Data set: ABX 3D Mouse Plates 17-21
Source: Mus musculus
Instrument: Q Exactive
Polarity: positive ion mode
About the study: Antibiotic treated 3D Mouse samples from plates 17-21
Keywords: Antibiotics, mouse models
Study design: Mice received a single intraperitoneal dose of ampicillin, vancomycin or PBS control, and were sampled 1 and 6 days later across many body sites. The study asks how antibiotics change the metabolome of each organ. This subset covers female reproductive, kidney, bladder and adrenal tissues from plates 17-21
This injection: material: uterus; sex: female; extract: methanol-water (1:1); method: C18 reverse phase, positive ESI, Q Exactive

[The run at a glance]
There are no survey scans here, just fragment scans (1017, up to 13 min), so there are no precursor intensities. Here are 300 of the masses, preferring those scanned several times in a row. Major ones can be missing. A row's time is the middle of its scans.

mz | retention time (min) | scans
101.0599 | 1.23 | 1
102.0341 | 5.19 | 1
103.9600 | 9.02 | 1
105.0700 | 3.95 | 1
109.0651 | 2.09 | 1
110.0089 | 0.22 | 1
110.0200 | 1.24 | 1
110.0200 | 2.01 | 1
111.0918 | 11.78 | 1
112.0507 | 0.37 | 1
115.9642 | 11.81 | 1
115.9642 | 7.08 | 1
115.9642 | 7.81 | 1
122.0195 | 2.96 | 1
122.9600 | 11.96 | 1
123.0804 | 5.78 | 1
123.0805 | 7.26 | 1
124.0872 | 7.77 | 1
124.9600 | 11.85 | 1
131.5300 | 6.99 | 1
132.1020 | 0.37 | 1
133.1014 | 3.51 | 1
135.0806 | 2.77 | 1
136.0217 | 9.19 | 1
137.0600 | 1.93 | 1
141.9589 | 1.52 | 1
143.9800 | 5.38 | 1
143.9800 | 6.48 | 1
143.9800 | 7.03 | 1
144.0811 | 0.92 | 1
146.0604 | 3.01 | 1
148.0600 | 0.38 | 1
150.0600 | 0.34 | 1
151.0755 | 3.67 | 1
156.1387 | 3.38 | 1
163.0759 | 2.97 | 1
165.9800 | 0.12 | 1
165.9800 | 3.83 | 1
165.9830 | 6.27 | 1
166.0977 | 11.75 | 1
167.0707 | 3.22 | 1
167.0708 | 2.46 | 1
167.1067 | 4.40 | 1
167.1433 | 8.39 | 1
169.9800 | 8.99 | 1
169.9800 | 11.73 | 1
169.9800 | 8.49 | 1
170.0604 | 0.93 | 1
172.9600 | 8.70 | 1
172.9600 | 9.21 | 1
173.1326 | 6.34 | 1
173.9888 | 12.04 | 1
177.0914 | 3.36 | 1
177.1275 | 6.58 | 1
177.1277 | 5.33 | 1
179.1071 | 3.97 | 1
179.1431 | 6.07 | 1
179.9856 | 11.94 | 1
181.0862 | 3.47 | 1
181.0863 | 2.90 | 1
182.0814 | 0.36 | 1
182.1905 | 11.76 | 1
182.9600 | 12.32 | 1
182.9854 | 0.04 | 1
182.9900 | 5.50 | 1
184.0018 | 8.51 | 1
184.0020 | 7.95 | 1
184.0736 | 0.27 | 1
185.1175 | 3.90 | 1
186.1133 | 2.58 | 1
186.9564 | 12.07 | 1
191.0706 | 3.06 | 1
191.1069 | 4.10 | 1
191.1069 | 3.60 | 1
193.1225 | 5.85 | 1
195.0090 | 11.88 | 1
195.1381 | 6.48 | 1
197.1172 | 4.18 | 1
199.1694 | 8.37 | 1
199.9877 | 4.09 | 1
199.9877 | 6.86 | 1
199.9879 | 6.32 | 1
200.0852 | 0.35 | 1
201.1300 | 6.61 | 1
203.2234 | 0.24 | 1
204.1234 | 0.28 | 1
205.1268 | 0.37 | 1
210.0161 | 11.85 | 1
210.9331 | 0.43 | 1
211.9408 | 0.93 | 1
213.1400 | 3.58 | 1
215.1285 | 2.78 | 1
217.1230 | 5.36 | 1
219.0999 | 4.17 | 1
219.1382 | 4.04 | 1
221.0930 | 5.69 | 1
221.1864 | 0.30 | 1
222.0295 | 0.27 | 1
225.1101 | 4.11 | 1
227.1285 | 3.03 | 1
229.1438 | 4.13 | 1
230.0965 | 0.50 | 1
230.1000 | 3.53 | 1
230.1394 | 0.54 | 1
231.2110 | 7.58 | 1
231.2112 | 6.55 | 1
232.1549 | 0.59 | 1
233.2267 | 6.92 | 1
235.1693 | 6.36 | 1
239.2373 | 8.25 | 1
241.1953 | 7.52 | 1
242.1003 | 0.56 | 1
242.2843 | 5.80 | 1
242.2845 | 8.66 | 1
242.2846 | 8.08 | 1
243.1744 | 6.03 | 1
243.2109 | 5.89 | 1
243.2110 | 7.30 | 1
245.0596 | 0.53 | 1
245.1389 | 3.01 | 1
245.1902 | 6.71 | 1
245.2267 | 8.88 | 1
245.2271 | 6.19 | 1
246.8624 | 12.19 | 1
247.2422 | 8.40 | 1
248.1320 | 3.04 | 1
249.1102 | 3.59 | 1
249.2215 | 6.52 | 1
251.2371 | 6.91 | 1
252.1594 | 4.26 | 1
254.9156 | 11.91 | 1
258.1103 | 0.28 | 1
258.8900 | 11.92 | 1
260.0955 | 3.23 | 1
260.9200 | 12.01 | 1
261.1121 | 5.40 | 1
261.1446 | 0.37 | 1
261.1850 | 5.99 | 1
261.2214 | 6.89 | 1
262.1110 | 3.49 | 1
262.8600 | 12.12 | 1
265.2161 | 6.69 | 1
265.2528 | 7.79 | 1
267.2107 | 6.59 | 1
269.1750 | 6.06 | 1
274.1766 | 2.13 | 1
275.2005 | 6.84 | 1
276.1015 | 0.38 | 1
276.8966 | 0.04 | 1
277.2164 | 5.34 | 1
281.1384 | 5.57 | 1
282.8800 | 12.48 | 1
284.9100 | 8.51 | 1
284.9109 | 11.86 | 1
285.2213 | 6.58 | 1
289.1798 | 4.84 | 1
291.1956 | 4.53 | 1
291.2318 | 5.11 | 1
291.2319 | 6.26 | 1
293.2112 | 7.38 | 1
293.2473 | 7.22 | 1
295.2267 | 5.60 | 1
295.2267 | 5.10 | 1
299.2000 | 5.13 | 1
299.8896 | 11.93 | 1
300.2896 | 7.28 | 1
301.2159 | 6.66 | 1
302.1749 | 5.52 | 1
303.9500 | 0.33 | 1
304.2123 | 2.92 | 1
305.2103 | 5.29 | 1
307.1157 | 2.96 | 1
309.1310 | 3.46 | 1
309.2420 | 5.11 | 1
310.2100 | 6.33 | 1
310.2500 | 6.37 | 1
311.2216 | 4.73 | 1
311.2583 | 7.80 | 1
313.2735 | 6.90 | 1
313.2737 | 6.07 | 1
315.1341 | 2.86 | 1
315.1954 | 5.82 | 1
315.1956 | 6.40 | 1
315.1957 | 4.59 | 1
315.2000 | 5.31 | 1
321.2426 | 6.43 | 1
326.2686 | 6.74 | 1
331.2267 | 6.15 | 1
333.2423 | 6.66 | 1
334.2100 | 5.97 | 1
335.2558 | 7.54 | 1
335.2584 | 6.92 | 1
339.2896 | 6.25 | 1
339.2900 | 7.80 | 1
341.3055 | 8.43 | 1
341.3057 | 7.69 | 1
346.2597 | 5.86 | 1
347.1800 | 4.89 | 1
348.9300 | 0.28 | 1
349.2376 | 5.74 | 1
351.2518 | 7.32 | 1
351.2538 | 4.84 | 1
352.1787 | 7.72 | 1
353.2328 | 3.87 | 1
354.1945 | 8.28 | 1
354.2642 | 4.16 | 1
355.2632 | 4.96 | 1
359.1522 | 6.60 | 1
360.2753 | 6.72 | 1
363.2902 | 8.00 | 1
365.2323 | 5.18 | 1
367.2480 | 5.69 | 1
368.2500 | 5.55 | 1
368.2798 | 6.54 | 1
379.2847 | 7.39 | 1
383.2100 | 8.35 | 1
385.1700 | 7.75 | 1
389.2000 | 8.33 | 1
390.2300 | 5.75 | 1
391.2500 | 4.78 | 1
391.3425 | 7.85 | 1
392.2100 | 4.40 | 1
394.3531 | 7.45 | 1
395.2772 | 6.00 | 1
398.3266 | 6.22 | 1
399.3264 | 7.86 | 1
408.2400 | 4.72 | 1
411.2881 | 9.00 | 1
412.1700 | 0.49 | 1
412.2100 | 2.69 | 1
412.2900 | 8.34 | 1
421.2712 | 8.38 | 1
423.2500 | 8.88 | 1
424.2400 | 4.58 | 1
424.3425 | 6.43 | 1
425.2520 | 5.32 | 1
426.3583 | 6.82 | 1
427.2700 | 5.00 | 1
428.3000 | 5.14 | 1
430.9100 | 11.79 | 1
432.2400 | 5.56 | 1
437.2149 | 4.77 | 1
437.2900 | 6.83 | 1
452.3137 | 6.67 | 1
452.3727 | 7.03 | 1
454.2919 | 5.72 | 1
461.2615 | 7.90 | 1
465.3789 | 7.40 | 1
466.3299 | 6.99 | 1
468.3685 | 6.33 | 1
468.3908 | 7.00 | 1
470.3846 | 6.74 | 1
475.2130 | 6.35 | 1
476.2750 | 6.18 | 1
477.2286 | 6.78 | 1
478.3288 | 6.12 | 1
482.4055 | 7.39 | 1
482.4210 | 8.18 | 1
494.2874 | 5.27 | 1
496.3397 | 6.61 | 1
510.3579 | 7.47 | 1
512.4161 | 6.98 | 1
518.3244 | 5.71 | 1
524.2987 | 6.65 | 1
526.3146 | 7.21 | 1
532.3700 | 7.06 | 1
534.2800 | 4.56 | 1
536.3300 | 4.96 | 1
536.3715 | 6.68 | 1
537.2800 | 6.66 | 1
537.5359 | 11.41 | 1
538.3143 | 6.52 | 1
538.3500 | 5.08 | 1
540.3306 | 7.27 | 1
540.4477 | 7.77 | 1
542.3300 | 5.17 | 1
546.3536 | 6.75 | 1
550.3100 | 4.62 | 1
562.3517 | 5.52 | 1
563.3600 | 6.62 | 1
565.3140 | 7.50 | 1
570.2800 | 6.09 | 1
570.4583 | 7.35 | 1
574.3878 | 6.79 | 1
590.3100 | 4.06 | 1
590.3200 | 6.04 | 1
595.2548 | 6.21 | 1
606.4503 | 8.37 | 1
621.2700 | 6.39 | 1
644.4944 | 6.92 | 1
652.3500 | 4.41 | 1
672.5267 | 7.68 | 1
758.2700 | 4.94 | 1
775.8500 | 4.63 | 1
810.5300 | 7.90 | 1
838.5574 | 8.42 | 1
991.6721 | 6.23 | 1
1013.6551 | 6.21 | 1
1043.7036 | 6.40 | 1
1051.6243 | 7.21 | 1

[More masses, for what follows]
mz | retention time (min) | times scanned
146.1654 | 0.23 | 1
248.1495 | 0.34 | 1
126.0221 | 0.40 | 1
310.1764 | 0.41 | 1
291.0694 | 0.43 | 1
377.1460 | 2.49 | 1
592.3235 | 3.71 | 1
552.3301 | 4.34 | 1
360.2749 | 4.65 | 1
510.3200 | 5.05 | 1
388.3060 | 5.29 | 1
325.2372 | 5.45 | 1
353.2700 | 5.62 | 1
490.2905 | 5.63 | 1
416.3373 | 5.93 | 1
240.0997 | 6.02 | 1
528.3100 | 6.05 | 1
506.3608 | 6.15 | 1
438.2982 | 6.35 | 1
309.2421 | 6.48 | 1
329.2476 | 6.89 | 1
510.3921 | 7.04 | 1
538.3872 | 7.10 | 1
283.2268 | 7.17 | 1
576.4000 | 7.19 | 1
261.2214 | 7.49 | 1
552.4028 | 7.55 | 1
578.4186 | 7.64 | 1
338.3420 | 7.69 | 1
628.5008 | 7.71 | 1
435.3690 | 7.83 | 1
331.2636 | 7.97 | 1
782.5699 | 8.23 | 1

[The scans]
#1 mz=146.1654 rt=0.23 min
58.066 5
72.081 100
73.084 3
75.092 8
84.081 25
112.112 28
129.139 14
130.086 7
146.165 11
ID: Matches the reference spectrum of spermidine. Formula C7H19N3, ion [M+H]+, structure NCCCCNCCCN. Isomers are not excluded. Belongs to Organic nitrogen compounds > Organonitrogen compounds.
Assigned peaks: m/z 146.165 C7H20N3+ (precursor) | m/z 129.139 C7H17N2+ (loss of NH3) | m/z 75.092 C3H11N2+ (loss of C4H9N) | m/z 72.081 C4H10N+ (*CCCCN) | m/z 58.066 C3H8N+ (loss of C4H12N2)

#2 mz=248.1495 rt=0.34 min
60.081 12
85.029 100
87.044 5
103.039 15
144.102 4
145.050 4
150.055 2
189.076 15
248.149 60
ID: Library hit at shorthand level: CAR 4:0;O | C11H21NO5 | [M+H]+. Only the carbons, unsaturation and extra oxygens of the chain are known. (acylcarnitine).
Assigned peaks: m/z 248.149 C11H22NO5+ (precursor) | m/z 189.076 C8H13O5+ (loss of C3H9N) | m/z 144.102 C7H14NO2+ (loss of C4H8O3) | m/z 103.039 C4H7O3+ (loss of C7H15NO2) | m/z 85.029 C4H5O2+ (loss of C7H17NO3) | m/z 60.081 C3H10N+ (loss of C8H12O5)

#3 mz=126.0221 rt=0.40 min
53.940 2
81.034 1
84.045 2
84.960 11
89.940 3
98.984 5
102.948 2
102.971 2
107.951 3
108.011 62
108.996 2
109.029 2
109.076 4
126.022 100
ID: Taurine, NCCS(=O)(=O)O; C2H7NO3S, [M+H]+. No standard was run. Likely class: Organic sulfonic acids and derivatives.
Candidates for C2H7NO3S [M+H]+, with the chance of each: Taurine, NCCS(=O)(=O)O (95%) | not listed (5%)
Assigned peaks: m/z 126.022 C2H8NO3S+ (precursor) | m/z 108.011 C2H6NO2S+ (loss of H2O)

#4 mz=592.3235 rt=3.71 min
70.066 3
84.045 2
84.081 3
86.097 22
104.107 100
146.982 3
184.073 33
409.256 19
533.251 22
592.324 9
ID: A weak lead: LPC 18:1;O3, C26H52NO10P, [M+Na]+.
Assigned peaks: m/z 592.324 C26H52NNaO10P+ (precursor) | m/z 533.251 C23H43NaO10P+ (loss of C3H9N) | m/z 409.256 C21H38NaO6+ (loss of C5H14NO4P) | m/z 104.107 C5H14NO+ | m/z 86.097 C5H12N+

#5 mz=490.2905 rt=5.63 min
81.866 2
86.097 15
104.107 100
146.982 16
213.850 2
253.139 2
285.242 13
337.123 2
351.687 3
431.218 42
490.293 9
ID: [M+Na]+ of LPC 14:0, C22H46NO7P; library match, given at the level the spectrum supports. Compound class: lysophosphatidylcholine.
Assigned peaks: m/z 490.293 C22H46NNaO7P+ (precursor) | m/z 431.218 C19H37NaO7P+ (loss of C3H9N) | m/z 285.242 C17H33O3+ | m/z 146.982 C2H5NaO4P+ | m/z 104.107 C5H14NO+ | m/z 86.097 C5H12N+

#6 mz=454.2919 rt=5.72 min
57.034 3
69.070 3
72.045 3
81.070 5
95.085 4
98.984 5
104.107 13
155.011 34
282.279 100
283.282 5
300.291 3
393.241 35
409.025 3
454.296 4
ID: Probably LPE 16:0, C21H44NO7P, as [M+H]+.
Assigned peaks: m/z 454.296 C21H45NO7P+ (precursor) | m/z 393.241 C19H38O6P+ (loss of C2H7NO) | m/z 282.279 C18H36NO+ (loss of C3H9O6P) | m/z 155.011 C3H8O5P+ | m/z 104.107 C5H14NO+ | m/z 98.984 H4O4P+ | m/z 81.070 C6H9+

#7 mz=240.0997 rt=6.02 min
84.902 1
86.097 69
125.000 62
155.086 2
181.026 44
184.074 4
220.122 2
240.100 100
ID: [M]+ of C8H19NO5P; a weak lead is C[N+](C)(C)CCOP(=O)(O)OCCC=O or something close to it. Likely class: Organic phosphoric acids and derivatives.
Assigned peaks: m/z 240.100 C8H19NO5P+ (precursor) | m/z 184.074 C5H15NO4P+ (loss of C3H4O) | m/z 181.026 C5H10O5P+ (loss of C3H9N) | m/z 125.000 C2H6O4P+ (loss of C6H13NO) | m/z 86.097 C5H12N+ (loss of C3H7O5P)

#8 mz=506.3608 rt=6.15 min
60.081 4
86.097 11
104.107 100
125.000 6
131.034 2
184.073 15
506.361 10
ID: Probably LPC O-18:2, C26H52NO6P, as [M+H]+.
Assigned peaks: m/z 506.361 C26H53NO6P+ (precursor) | m/z 184.073 C5H15NO4P+ | m/z 125.000 C2H6O4P+ | m/z 104.107 C5H14NO+ | m/z 86.097 C5H12N+ | m/z 60.081 C3H10N+

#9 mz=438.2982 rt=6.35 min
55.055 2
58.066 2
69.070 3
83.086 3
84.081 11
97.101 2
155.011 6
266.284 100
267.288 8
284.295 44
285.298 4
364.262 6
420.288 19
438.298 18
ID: [M+H]+ of LPE O-16:1, C21H44NO6P; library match, given at the level the spectrum supports. Class: ether lysophosphatidylethanolamine.
Assigned peaks: m/z 438.298 C21H45NO6P+ (precursor) | m/z 420.288 C21H43NO5P+ (loss of H2O) | m/z 364.262 C18H39NO4P+ (loss of C3H6O2) | m/z 284.295 C18H38NO+ (loss of C3H7O5P) | m/z 266.284 C18H36N+ (loss of C3H9O6P) | m/z 155.011 C3H8O5P+ | m/z 97.101 C7H13+ | m/z 84.081 C5H10N+ | m/z 83.086 C6H11+

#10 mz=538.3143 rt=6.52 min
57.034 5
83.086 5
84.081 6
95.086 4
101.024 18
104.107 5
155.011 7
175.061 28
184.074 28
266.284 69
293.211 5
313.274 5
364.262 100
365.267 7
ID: A weak lead: PE O-20:2;O2, C25H48NO9P, [M+H]+.
Assigned peaks: m/z 364.262 C18H39NO4P+ (loss of C7H10O5) | m/z 313.274 C19H37O3+ | m/z 293.211 C18H29O3+ | m/z 266.284 C18H36N+ | m/z 184.074 C5H15NO4P+ | m/z 175.061 C7H11O5+ | m/z 155.011 C3H8O5P+ | m/z 104.107 C5H14NO+ | m/z 101.024 C4H5O3+ | m/z 95.086 C7H11+ | m/z 84.081 C5H10N+ | m/z 83.086 C6H11+ | m/z 57.034 C3H5O+

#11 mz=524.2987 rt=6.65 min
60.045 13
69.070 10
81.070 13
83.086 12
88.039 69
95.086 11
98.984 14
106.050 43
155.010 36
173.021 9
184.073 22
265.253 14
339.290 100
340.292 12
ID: Level 3: C24H46NO9P | [M+H]+ | LPS 18:1 or isomer. (lysophosphatidylserine).
Assigned peaks: m/z 339.290 C21H39O3+ (loss of C3H8NO6P) | m/z 265.253 C18H33O+ | m/z 173.021 C3H10O6P+ | m/z 155.010 C3H8O5P+ | m/z 106.050 C3H8NO3+ | m/z 98.984 H4O4P+ | m/z 88.039 C3H6NO2+ | m/z 81.070 C6H9+

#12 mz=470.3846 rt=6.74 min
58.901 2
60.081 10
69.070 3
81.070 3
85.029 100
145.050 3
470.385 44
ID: Level 3: CAR 20:1;O | C27H51NO5 | [M+H]+.
Assigned peaks: m/z 470.385 C27H52NO5+ (precursor) | m/z 85.029 C4H5O2+ | m/z 60.081 C3H10N+

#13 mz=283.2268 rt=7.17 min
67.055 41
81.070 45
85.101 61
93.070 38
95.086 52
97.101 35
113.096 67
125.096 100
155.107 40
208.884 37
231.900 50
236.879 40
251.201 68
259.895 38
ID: A weak lead: FA 16:2;O methyl ester, C17H30O3, [M+H]+.
Assigned peaks: m/z 251.201 C16H27O2+ (loss of CH4O) | m/z 155.107 C9H15O2+ (loss of C8H16O) | m/z 125.096 C8H13O+ (loss of C9H18O2) | m/z 113.096 C7H13O+ (loss of C10H18O2) | m/z 97.101 C7H13+ (loss of C10H18O3) | m/z 95.086 C7H11+ (loss of C10H20O3) | m/z 93.070 C7H9+ (loss of C10H22O3) | m/z 85.101 C6H13+ (loss of C11H18O3) | m/z 81.070 C6H9+ | m/z 67.055 C5H7+

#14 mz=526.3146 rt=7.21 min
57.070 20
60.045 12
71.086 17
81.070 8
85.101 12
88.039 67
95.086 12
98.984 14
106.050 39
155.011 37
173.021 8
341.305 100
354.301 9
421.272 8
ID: A weak lead: LPS 18:0, C24H48NO9P, [M+H]+.
Assigned peaks: m/z 421.272 C21H42O6P+ (loss of C3H7NO3) | m/z 354.301 C21H40NO3+ (loss of C3H9O6P) | m/z 341.305 C21H41O3+ (loss of C3H8NO6P) | m/z 173.021 C3H10O6P+ | m/z 155.011 C3H8O5P+ | m/z 106.050 C3H8NO3+ | m/z 98.984 H4O4P+ | m/z 95.086 C7H11+ | m/z 88.039 C3H6NO2+ | m/z 85.101 C6H13+ | m/z 81.070 C6H9+ | m/z 71.086 C5H11+ | m/z 60.045 C2H6NO+ | m/z 57.070 C4H9+

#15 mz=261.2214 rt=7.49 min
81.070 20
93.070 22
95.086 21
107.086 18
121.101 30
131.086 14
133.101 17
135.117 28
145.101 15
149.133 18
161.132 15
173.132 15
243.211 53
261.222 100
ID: A weak lead: FA 18:3, C18H30O2, [M+H-H2O]+.
Assigned peaks: m/z 261.222 C18H29O+ (precursor) | m/z 243.211 C18H27+ (loss of H2O) | m/z 173.132 C13H17+ (loss of C5H12O) | m/z 161.132 C12H17+ (loss of C6H12O) | m/z 149.133 C11H17+ (loss of C7H12O) | m/z 145.101 C11H13+ (loss of C7H16O) | m/z 135.117 C10H15+ (loss of C8H14O) | m/z 133.101 C10H13+ (loss of C8H16O) | m/z 131.086 C10H11+ (loss of C8H18O) | m/z 121.101 C9H13+ (loss of C9H16O) | m/z 107.086 C8H11+ (loss of C10H18O) | m/z 95.086 C7H11+ (loss of C11H18O) | m/z 93.070 C7H9+ (loss of C11H20O) | m/z 81.070 C6H9+ (loss of C12H20O)

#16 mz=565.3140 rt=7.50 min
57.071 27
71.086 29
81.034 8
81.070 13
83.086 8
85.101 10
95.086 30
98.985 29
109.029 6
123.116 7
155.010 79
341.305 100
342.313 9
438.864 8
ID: Probably LPI 18:0, C27H53O12P, as [M+H-2H2O]+.
Assigned peaks: m/z 341.305 C21H41O3+ | m/z 155.010 C3H8O5P+ | m/z 123.116 C9H15+ | m/z 109.029 C6H5O2+ | m/z 98.985 H4O4P+ | m/z 95.086 C7H11+ | m/z 85.101 C6H13+ | m/z 83.086 C6H11+ | m/z 81.070 C6H9+ | m/z 81.034 C5H5O+ | m/z 71.086 C5H11+ | m/z 57.071 C4H9+

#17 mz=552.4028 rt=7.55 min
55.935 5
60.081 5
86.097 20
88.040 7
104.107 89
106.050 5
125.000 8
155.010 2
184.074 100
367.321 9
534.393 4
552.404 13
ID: [M+H]+ of LPC 20:0, C28H58NO7P (rule-based lipid annotation). Branching and the place of the chain on the backbone are not determined.
Assigned peaks: m/z 552.404 C28H59NO7P+ (precursor) | m/z 534.393 C28H57NO6P+ (loss of H2O) | m/z 367.321 C23H43O3+ | m/z 184.074 C5H15NO4P+ | m/z 125.000 C2H6O4P+ | m/z 106.050 C3H8NO3+ | m/z 104.107 C5H14NO+ | m/z 88.040 C3H6NO2+ | m/z 86.097 C5H12N+ | m/z 60.081 C3H10N+

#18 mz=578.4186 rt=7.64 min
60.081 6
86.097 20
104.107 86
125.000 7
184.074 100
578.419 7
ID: LPC 22:1, C30H60NO7P, [M+H]+; lysophosphatidylcholine by its class-specific fragments.
Assigned peaks: m/z 578.419 C30H61NO7P+ (precursor) | m/z 184.074 C5H15NO4P+ | m/z 125.000 C2H6O4P+ | m/z 104.107 C5H14NO+ | m/z 86.097 C5H12N+ | m/z 60.081 C3H10N+

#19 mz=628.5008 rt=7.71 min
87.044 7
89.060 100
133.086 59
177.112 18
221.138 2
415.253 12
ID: [M+NH4]+ of C32H66O10; a weak lead is CCCCCCCCCCCCCCOCCOCCOCCOCCOCCOCCOCCOCCOCCO or something close to it. Likely class: Organooxygen compounds.
Assigned peaks: m/z 415.253 C18H39O10+ | m/z 177.112 C8H17O4+ | m/z 133.086 C6H13O3+ | m/z 89.060 C4H9O2+ | m/z 87.044 C4H7O2+

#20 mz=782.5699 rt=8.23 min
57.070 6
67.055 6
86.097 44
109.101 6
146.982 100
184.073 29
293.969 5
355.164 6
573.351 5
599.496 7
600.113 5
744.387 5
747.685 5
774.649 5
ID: Probably PC 34:1, C42H82NO8P, as [M+Na]+.
Assigned peaks: m/z 355.164 C16H29NaO5P+ | m/z 146.982 C2H5NaO4P+ | m/z 109.101 C8H13+ | m/z 86.097 C5H12N+ | m/z 67.055 C5H7+ | m/z 57.070 C4H9+

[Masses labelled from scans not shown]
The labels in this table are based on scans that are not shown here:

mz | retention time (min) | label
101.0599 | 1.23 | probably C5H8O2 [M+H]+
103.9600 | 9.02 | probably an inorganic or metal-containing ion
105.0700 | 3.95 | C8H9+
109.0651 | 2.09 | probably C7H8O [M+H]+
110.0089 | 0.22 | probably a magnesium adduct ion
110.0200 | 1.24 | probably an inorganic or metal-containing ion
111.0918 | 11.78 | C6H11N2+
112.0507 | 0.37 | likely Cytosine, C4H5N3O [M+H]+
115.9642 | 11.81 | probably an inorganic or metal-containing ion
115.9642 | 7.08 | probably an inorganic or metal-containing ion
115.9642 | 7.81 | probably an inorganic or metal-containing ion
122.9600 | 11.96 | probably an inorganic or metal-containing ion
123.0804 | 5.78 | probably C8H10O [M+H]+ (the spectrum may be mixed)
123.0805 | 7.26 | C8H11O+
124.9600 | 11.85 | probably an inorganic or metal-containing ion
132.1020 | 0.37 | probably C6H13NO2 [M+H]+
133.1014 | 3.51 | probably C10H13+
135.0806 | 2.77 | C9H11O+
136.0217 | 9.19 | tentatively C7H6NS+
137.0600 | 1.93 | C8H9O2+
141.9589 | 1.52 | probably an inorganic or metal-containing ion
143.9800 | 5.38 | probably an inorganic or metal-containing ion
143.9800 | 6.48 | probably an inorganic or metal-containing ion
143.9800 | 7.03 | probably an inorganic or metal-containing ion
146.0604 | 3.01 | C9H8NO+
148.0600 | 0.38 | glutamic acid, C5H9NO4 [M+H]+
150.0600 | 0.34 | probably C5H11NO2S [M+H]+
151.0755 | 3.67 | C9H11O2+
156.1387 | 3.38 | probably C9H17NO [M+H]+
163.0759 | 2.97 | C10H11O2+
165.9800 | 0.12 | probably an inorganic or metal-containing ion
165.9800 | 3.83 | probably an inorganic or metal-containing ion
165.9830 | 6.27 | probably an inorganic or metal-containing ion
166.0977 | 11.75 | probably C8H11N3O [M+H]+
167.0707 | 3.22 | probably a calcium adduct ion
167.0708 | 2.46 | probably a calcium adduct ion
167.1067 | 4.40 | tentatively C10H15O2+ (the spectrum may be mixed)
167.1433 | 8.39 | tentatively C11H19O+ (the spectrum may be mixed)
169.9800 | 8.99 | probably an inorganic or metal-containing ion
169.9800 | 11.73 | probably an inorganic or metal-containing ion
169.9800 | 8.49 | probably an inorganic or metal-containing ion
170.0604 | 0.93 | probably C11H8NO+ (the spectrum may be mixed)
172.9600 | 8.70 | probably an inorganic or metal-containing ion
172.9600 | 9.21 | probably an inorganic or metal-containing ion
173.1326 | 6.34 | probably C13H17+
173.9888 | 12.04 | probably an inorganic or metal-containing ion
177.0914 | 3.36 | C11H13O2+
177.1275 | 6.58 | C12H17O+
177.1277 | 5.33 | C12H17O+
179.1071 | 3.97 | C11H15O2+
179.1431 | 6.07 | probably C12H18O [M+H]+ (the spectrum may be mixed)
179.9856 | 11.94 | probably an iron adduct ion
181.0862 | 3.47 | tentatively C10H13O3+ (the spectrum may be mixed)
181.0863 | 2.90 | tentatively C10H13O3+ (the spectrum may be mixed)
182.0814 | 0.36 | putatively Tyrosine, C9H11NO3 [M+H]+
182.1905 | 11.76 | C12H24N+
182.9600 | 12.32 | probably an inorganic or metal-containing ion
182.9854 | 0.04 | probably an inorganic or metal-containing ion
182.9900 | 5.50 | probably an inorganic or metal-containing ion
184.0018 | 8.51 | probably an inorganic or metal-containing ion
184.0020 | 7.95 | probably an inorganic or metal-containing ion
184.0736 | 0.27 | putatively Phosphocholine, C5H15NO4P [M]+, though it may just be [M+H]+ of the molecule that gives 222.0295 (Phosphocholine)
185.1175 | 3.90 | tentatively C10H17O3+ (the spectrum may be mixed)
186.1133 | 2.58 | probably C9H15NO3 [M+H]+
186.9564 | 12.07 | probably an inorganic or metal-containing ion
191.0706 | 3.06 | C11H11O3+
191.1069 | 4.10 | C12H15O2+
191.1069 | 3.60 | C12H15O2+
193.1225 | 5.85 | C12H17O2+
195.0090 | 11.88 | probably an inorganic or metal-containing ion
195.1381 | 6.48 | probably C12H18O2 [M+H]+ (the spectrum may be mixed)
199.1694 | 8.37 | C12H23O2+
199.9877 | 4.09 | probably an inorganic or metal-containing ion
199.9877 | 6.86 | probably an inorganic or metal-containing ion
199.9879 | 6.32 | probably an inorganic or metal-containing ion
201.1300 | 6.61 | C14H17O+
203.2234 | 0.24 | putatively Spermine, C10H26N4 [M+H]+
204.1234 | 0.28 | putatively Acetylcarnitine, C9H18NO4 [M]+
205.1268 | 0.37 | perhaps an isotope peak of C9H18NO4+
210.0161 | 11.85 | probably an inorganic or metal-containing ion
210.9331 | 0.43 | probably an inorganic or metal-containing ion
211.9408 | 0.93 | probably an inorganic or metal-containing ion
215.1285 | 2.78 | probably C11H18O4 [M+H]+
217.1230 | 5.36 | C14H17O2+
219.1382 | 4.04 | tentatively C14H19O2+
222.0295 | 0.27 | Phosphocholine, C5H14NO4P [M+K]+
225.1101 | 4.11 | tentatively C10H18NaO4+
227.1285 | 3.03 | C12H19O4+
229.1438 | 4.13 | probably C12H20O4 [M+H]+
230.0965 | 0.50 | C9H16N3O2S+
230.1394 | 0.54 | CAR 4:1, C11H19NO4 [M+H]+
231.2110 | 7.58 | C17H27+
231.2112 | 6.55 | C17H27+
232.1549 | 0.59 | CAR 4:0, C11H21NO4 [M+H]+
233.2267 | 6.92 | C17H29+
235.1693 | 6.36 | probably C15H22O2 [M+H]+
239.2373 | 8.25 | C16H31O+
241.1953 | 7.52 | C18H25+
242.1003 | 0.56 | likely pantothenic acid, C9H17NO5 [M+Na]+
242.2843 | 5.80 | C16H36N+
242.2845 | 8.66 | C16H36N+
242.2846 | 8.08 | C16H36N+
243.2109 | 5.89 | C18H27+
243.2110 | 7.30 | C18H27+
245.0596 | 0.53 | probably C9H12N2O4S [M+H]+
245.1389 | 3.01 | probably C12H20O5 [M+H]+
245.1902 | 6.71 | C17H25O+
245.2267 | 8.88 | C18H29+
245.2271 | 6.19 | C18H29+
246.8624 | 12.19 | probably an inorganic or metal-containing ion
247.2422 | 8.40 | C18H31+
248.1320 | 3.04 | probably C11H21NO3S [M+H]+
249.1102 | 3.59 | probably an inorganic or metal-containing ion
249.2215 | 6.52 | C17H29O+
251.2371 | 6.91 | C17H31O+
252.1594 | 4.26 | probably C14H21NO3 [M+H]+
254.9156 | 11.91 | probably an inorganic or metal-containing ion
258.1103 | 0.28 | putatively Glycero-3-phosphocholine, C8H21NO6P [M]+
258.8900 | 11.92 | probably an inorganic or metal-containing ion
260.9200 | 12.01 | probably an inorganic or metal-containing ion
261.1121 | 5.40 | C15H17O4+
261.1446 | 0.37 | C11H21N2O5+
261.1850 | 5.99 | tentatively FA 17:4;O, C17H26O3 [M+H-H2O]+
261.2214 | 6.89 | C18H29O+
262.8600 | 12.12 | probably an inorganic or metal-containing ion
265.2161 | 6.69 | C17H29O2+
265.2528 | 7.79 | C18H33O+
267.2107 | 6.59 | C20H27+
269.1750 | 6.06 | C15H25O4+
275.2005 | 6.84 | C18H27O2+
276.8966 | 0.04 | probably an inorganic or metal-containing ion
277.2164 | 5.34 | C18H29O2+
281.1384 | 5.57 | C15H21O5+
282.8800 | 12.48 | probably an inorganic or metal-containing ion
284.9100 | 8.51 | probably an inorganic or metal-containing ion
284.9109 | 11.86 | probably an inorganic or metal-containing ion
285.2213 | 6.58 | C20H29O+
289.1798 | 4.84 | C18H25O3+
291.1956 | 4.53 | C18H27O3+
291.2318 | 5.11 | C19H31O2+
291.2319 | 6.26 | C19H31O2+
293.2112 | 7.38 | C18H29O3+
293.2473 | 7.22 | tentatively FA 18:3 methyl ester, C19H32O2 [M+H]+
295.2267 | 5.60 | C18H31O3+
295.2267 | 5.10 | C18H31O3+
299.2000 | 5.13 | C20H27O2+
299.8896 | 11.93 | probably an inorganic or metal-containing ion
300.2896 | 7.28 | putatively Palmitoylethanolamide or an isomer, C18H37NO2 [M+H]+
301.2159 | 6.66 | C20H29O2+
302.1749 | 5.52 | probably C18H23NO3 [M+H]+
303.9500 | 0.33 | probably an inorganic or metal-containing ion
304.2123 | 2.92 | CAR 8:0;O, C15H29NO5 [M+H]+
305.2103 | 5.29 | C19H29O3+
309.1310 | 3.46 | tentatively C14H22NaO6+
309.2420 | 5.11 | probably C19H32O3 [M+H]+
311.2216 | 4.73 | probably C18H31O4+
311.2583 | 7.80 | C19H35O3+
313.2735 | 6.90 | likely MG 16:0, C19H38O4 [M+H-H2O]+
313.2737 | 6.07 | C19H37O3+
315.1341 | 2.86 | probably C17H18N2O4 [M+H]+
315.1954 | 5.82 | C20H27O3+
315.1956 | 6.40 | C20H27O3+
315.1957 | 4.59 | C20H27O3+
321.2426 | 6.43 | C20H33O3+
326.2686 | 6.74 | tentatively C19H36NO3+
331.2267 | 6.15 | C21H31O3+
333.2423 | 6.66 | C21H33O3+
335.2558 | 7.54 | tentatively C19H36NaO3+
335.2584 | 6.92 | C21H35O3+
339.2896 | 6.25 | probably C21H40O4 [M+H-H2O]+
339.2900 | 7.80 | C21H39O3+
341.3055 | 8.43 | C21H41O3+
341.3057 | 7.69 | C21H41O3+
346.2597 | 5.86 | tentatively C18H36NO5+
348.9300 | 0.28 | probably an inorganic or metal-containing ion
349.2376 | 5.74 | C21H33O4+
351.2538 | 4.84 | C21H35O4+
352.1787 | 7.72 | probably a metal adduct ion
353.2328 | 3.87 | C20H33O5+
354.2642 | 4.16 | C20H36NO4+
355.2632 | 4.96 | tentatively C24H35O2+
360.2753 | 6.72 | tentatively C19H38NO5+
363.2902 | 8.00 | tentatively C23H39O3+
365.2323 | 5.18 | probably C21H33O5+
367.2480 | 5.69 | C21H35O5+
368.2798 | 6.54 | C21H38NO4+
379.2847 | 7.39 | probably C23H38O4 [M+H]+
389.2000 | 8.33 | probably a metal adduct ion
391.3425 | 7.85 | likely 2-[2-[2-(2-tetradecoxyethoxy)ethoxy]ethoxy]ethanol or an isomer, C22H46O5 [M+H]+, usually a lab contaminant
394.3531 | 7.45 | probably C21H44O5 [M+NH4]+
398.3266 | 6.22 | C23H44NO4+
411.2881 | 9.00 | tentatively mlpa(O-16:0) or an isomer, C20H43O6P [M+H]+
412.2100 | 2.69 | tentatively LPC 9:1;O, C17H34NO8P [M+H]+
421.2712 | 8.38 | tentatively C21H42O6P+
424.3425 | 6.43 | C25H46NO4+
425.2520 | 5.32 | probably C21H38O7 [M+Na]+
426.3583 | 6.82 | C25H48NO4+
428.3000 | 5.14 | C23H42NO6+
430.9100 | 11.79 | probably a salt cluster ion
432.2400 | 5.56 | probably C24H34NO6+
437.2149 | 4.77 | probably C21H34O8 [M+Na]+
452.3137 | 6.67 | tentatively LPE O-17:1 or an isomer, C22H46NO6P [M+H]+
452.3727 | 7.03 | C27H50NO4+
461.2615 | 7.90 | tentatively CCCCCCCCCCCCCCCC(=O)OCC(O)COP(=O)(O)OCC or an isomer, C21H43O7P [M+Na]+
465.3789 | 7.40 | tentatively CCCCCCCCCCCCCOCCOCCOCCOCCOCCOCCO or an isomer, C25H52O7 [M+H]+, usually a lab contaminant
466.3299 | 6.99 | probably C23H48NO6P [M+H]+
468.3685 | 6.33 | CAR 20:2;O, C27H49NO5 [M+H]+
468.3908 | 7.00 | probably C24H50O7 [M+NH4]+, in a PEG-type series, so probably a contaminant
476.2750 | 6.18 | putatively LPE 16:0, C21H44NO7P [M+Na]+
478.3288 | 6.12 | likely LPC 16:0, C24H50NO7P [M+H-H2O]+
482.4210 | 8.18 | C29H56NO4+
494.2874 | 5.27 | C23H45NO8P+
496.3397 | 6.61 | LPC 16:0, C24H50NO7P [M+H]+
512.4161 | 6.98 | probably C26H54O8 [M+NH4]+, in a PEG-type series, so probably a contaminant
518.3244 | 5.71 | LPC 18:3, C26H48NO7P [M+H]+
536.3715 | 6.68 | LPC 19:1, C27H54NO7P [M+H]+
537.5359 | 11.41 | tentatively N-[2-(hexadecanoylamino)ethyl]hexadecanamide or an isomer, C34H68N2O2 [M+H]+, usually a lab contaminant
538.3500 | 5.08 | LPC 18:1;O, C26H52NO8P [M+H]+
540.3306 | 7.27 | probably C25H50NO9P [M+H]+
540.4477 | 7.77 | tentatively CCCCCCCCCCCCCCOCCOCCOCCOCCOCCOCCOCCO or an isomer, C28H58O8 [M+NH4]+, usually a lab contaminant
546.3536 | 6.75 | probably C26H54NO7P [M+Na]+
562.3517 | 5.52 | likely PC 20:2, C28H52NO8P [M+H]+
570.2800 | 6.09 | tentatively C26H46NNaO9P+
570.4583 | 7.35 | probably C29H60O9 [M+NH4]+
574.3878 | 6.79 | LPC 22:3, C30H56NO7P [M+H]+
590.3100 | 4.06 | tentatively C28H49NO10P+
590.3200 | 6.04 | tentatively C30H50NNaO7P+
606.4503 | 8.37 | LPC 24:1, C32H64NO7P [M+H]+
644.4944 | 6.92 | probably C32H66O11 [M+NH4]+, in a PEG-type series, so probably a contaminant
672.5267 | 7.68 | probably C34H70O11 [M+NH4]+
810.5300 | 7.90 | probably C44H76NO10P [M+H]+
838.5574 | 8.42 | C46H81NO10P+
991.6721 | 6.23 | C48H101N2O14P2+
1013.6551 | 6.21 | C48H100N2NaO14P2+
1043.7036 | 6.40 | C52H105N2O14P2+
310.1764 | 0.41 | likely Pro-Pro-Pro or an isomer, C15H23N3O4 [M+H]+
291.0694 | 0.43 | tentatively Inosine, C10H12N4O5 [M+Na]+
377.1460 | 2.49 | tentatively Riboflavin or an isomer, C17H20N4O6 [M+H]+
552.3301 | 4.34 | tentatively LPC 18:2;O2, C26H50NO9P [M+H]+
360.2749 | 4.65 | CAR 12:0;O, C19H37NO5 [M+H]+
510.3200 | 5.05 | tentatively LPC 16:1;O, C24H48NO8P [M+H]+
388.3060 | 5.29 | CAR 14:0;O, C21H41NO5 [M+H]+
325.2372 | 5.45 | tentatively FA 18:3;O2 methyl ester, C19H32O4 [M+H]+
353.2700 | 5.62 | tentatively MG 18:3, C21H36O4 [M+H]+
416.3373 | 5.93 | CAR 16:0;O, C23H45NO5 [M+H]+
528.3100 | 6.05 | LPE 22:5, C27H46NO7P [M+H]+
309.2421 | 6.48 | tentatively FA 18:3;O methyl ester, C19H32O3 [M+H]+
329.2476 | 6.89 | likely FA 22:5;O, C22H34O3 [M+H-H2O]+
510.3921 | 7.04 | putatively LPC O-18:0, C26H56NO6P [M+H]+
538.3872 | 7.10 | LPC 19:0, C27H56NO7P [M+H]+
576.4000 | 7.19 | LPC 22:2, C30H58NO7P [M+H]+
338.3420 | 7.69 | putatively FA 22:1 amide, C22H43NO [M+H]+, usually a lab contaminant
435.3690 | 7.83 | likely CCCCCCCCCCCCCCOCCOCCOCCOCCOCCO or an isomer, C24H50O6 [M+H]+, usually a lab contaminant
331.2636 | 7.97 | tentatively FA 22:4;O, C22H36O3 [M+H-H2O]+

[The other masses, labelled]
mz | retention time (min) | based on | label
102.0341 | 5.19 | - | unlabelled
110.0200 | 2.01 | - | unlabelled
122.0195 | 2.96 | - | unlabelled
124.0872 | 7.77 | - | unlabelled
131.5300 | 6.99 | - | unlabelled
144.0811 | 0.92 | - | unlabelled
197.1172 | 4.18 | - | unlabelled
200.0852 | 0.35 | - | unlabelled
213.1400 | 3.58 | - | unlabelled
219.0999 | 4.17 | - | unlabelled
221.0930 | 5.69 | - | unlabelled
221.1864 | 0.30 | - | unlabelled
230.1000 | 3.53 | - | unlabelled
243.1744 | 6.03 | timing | probably [M+H-2H2O]+ of the molecule that gives 261.1850 (tentatively FA 17:4;O)
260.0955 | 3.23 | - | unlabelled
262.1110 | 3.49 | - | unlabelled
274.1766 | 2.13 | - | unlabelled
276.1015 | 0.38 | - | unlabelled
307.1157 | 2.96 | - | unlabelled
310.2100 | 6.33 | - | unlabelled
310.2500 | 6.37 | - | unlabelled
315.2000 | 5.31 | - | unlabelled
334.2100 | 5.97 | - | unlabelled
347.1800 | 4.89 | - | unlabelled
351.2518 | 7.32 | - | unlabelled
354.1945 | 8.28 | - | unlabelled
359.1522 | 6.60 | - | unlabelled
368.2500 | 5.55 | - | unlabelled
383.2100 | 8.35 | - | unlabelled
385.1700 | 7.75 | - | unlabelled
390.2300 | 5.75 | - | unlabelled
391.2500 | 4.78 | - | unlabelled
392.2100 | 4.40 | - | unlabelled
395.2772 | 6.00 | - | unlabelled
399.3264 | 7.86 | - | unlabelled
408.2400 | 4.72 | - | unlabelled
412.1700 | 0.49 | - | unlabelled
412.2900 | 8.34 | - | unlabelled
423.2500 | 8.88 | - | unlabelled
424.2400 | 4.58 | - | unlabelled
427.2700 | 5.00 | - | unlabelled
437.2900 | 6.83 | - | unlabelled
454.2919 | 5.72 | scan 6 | likely LPE 16:0, C21H44NO7P [M+H]+
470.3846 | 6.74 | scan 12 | CAR 20:1;O, C27H51NO5 [M+H]+
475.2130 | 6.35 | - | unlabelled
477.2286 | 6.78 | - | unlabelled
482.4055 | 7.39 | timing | probably [M+NH4]+ of the molecule that gives 465.3789 (tentatively CCCCCCCCCCCCCOCCOCCOCCOCCOCCOCCO or an isomer), usually a lab contaminant
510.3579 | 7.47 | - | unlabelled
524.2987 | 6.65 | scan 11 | tentatively LPS 18:1 or an isomer, C24H46NO9P [M+H]+
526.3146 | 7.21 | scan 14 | tentatively LPS 18:0, C24H48NO9P [M+H]+
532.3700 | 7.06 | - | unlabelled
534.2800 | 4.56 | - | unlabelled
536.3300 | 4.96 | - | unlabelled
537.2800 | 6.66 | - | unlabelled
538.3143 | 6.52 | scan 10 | tentatively PE O-20:2;O2, C25H48NO9P [M+H]+
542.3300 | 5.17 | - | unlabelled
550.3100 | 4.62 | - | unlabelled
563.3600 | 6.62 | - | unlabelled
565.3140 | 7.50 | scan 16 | likely LPI 18:0, C27H53O12P [M+H-2H2O]+
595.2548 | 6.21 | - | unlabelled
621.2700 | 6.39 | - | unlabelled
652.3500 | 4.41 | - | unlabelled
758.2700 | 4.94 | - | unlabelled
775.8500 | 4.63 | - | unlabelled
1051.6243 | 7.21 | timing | probably [2M+H]+ of the molecule that gives 526.3146 (tentatively LPS 18:0)
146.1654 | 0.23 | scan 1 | putatively spermidine, C7H19N3 [M+H]+
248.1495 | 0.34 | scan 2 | putatively CAR 4:0;O, C11H21NO5 [M+H]+
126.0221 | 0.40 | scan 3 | Taurine, C2H7NO3S [M+H]+
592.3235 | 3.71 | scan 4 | tentatively LPC 18:1;O3, C26H52NO10P [M+Na]+
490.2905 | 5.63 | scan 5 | putatively LPC 14:0, C22H46NO7P [M+Na]+
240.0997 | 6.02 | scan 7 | tentatively C[N+](C)(C)CCOP(=O)(O)OCCC=O or an isomer, C8H19NO5P [M]+
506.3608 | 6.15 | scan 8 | likely LPC O-18:2, C26H52NO6P [M+H]+
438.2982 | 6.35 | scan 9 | putatively LPE O-16:1, C21H44NO6P [M+H]+
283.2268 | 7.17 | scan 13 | tentatively FA 16:2;O methyl ester, C17H30O3 [M+H]+
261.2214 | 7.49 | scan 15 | tentatively FA 18:3, C18H30O2 [M+H-H2O]+
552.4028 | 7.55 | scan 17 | LPC 20:0, C28H58NO7P [M+H]+
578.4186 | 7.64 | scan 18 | LPC 22:1, C30H60NO7P [M+H]+
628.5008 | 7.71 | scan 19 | tentatively CCCCCCCCCCCCCCOCCOCCOCCOCCOCCOCCOCCOCCOCCO or an isomer, C32H66O10 [M+NH4]+, usually a lab contaminant
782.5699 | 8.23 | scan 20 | likely PC 34:1, C42H82NO8P [M+Na]+

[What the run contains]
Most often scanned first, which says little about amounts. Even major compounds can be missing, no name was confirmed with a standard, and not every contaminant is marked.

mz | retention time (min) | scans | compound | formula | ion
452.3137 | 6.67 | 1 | tentatively LPE O-17:1 or an isomer | C22H46NO6P | [M+H]+
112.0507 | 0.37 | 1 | likely Cytosine | C4H5N3O | [M+H]+
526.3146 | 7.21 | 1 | tentatively LPS 18:0 | C24H48NO9P | [M+H]+
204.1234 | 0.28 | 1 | putatively Acetylcarnitine | C9H18NO4 | [M]+
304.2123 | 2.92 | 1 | CAR 8:0;O | C15H29NO5 | [M+H]+
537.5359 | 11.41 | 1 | tentatively N-[2-(hexadecanoylamino)ethyl]hexadecanamide or an isomer, usually a lab contaminant | C34H68N2O2 | [M+H]+
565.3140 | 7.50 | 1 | likely LPI 18:0 | C27H53O12P | [M+H-2H2O]+
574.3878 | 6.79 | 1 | LPC 22:3 | C30H56NO7P | [M+H]+
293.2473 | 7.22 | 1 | tentatively FA 18:3 methyl ester | C19H32O2 | [M+H]+
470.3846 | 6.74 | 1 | CAR 20:1;O | C27H51NO5 | [M+H]+
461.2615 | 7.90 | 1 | tentatively CCCCCCCCCCCCCCCC(=O)OCC(O)COP(=O)(O)OCC or an isomer | C21H43O7P | [M+Na]+
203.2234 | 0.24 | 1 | putatively Spermine | C10H26N4 | [M+H]+
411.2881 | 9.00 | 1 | tentatively mlpa(O-16:0) or an isomer | C20H43O6P | [M+H]+
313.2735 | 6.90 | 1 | likely MG 16:0 | C19H38O4 | [M+H-H2O]+
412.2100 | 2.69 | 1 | tentatively LPC 9:1;O | C17H34NO8P | [M+H]+
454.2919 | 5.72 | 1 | likely LPE 16:0 | C21H44NO7P | [M+H]+
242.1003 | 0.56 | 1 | likely pantothenic acid | C9H17NO5 | [M+Na]+
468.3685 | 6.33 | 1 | CAR 20:2;O | C27H49NO5 | [M+H]+
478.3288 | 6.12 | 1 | likely LPC 16:0 | C24H50NO7P | [M+H-H2O]+
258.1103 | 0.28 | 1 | putatively Glycero-3-phosphocholine | C8H21NO6P | [M]+
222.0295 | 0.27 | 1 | Phosphocholine | C5H14NO4P | [M+K]+
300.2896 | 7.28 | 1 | putatively Palmitoylethanolamide or an isomer | C18H37NO2 | [M+H]+
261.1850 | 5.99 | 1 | tentatively FA 17:4;O | C17H26O3 | [M+H-H2O]+
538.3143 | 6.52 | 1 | tentatively PE O-20:2;O2 | C25H48NO9P | [M+H]+
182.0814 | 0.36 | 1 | putatively Tyrosine | C9H11NO3 | [M+H]+
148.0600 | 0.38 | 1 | glutamic acid | C5H9NO4 | [M+H]+
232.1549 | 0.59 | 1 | CAR 4:0 | C11H21NO4 | [M+H]+
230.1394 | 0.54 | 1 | CAR 4:1 | C11H19NO4 | [M+H]+
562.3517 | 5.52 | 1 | likely PC 20:2 | C28H52NO8P | [M+H]+
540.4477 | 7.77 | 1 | tentatively CCCCCCCCCCCCCCOCCOCCOCCOCCOCCOCCOCCO or an isomer, usually a lab contaminant | C28H58O8 | [M+NH4]+
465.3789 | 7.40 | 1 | tentatively CCCCCCCCCCCCCOCCOCCOCCOCCOCCOCCO or an isomer, usually a lab contaminant | C25H52O7 | [M+H]+
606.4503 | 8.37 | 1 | LPC 24:1 | C32H64NO7P | [M+H]+
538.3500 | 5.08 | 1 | LPC 18:1;O | C26H52NO8P | [M+H]+
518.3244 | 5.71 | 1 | LPC 18:3 | C26H48NO7P | [M+H]+
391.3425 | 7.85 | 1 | likely 2-[2-[2-(2-tetradecoxyethoxy)ethoxy]ethoxy]ethanol or an isomer, usually a lab contaminant | C22H46O5 | [M+H]+
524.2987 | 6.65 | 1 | tentatively LPS 18:1 or an isomer | C24H46NO9P | [M+H]+
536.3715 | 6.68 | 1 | LPC 19:1 | C27H54NO7P | [M+H]+
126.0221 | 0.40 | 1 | Taurine | C2H7NO3S | [M+H]+
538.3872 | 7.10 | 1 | LPC 19:0 | C27H56NO7P | [M+H]+
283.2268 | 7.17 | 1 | tentatively FA 16:2;O methyl ester | C17H30O3 | [M+H]+
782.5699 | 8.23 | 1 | likely PC 34:1 | C42H82NO8P | [M+Na]+
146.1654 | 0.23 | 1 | putatively spermidine | C7H19N3 | [M+H]+
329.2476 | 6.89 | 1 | likely FA 22:5;O | C22H34O3 | [M+H-H2O]+
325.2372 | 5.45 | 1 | tentatively FA 18:3;O2 methyl ester | C19H32O4 | [M+H]+
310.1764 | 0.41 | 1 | likely Pro-Pro-Pro or an isomer | C15H23N3O4 | [M+H]+
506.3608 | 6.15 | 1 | likely LPC O-18:2 | C26H52NO6P | [M+H]+
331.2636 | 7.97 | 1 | tentatively FA 22:4;O | C22H36O3 | [M+H-H2O]+
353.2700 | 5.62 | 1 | tentatively MG 18:3 | C21H36O4 | [M+H]+
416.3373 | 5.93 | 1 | CAR 16:0;O | C23H45NO5 | [M+H]+
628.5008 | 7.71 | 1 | tentatively CCCCCCCCCCCCCCOCCOCCOCCOCCOCCOCCOCCOCCOCCO or an isomer, usually a lab contaminant | C32H66O10 | [M+NH4]+
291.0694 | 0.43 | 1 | tentatively Inosine | C10H12N4O5 | [M+Na]+
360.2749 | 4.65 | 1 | CAR 12:0;O | C19H37NO5 | [M+H]+
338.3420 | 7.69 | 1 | putatively FA 22:1 amide, usually a lab contaminant | C22H43NO | [M+H]+
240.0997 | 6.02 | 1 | tentatively C[N+](C)(C)CCOP(=O)(O)OCCC=O or an isomer | C8H19NO5P | [M]+
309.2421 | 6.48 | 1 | tentatively FA 18:3;O methyl ester | C19H32O3 | [M+H]+
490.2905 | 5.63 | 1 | putatively LPC 14:0 | C22H46NO7P | [M+Na]+
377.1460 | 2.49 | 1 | tentatively Riboflavin or an isomer | C17H20N4O6 | [M+H]+
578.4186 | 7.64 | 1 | LPC 22:1 | C30H60NO7P | [M+H]+
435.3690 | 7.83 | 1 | likely CCCCCCCCCCCCCCOCCOCCOCCOCCOCCO or an isomer, usually a lab contaminant | C24H50O6 | [M+H]+
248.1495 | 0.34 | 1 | putatively CAR 4:0;O | C11H21NO5 | [M+H]+
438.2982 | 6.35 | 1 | putatively LPE O-16:1 | C21H44NO6P | [M+H]+
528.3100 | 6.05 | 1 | LPE 22:5 | C27H46NO7P | [M+H]+
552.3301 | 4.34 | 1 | tentatively LPC 18:2;O2 | C26H50NO9P | [M+H]+
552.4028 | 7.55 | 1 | LPC 20:0 | C28H58NO7P | [M+H]+
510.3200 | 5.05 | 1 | tentatively LPC 16:1;O | C24H48NO8P | [M+H]+
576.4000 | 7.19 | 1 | LPC 22:2 | C30H58NO7P | [M+H]+
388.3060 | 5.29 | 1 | CAR 14:0;O | C21H41NO5 | [M+H]+
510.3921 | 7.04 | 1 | putatively LPC O-18:0 | C26H56NO6P | [M+H]+
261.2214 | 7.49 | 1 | tentatively FA 18:3 | C18H30O2 | [M+H-H2O]+
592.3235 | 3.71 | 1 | tentatively LPC 18:1;O3 | C26H52NO10P | [M+Na]+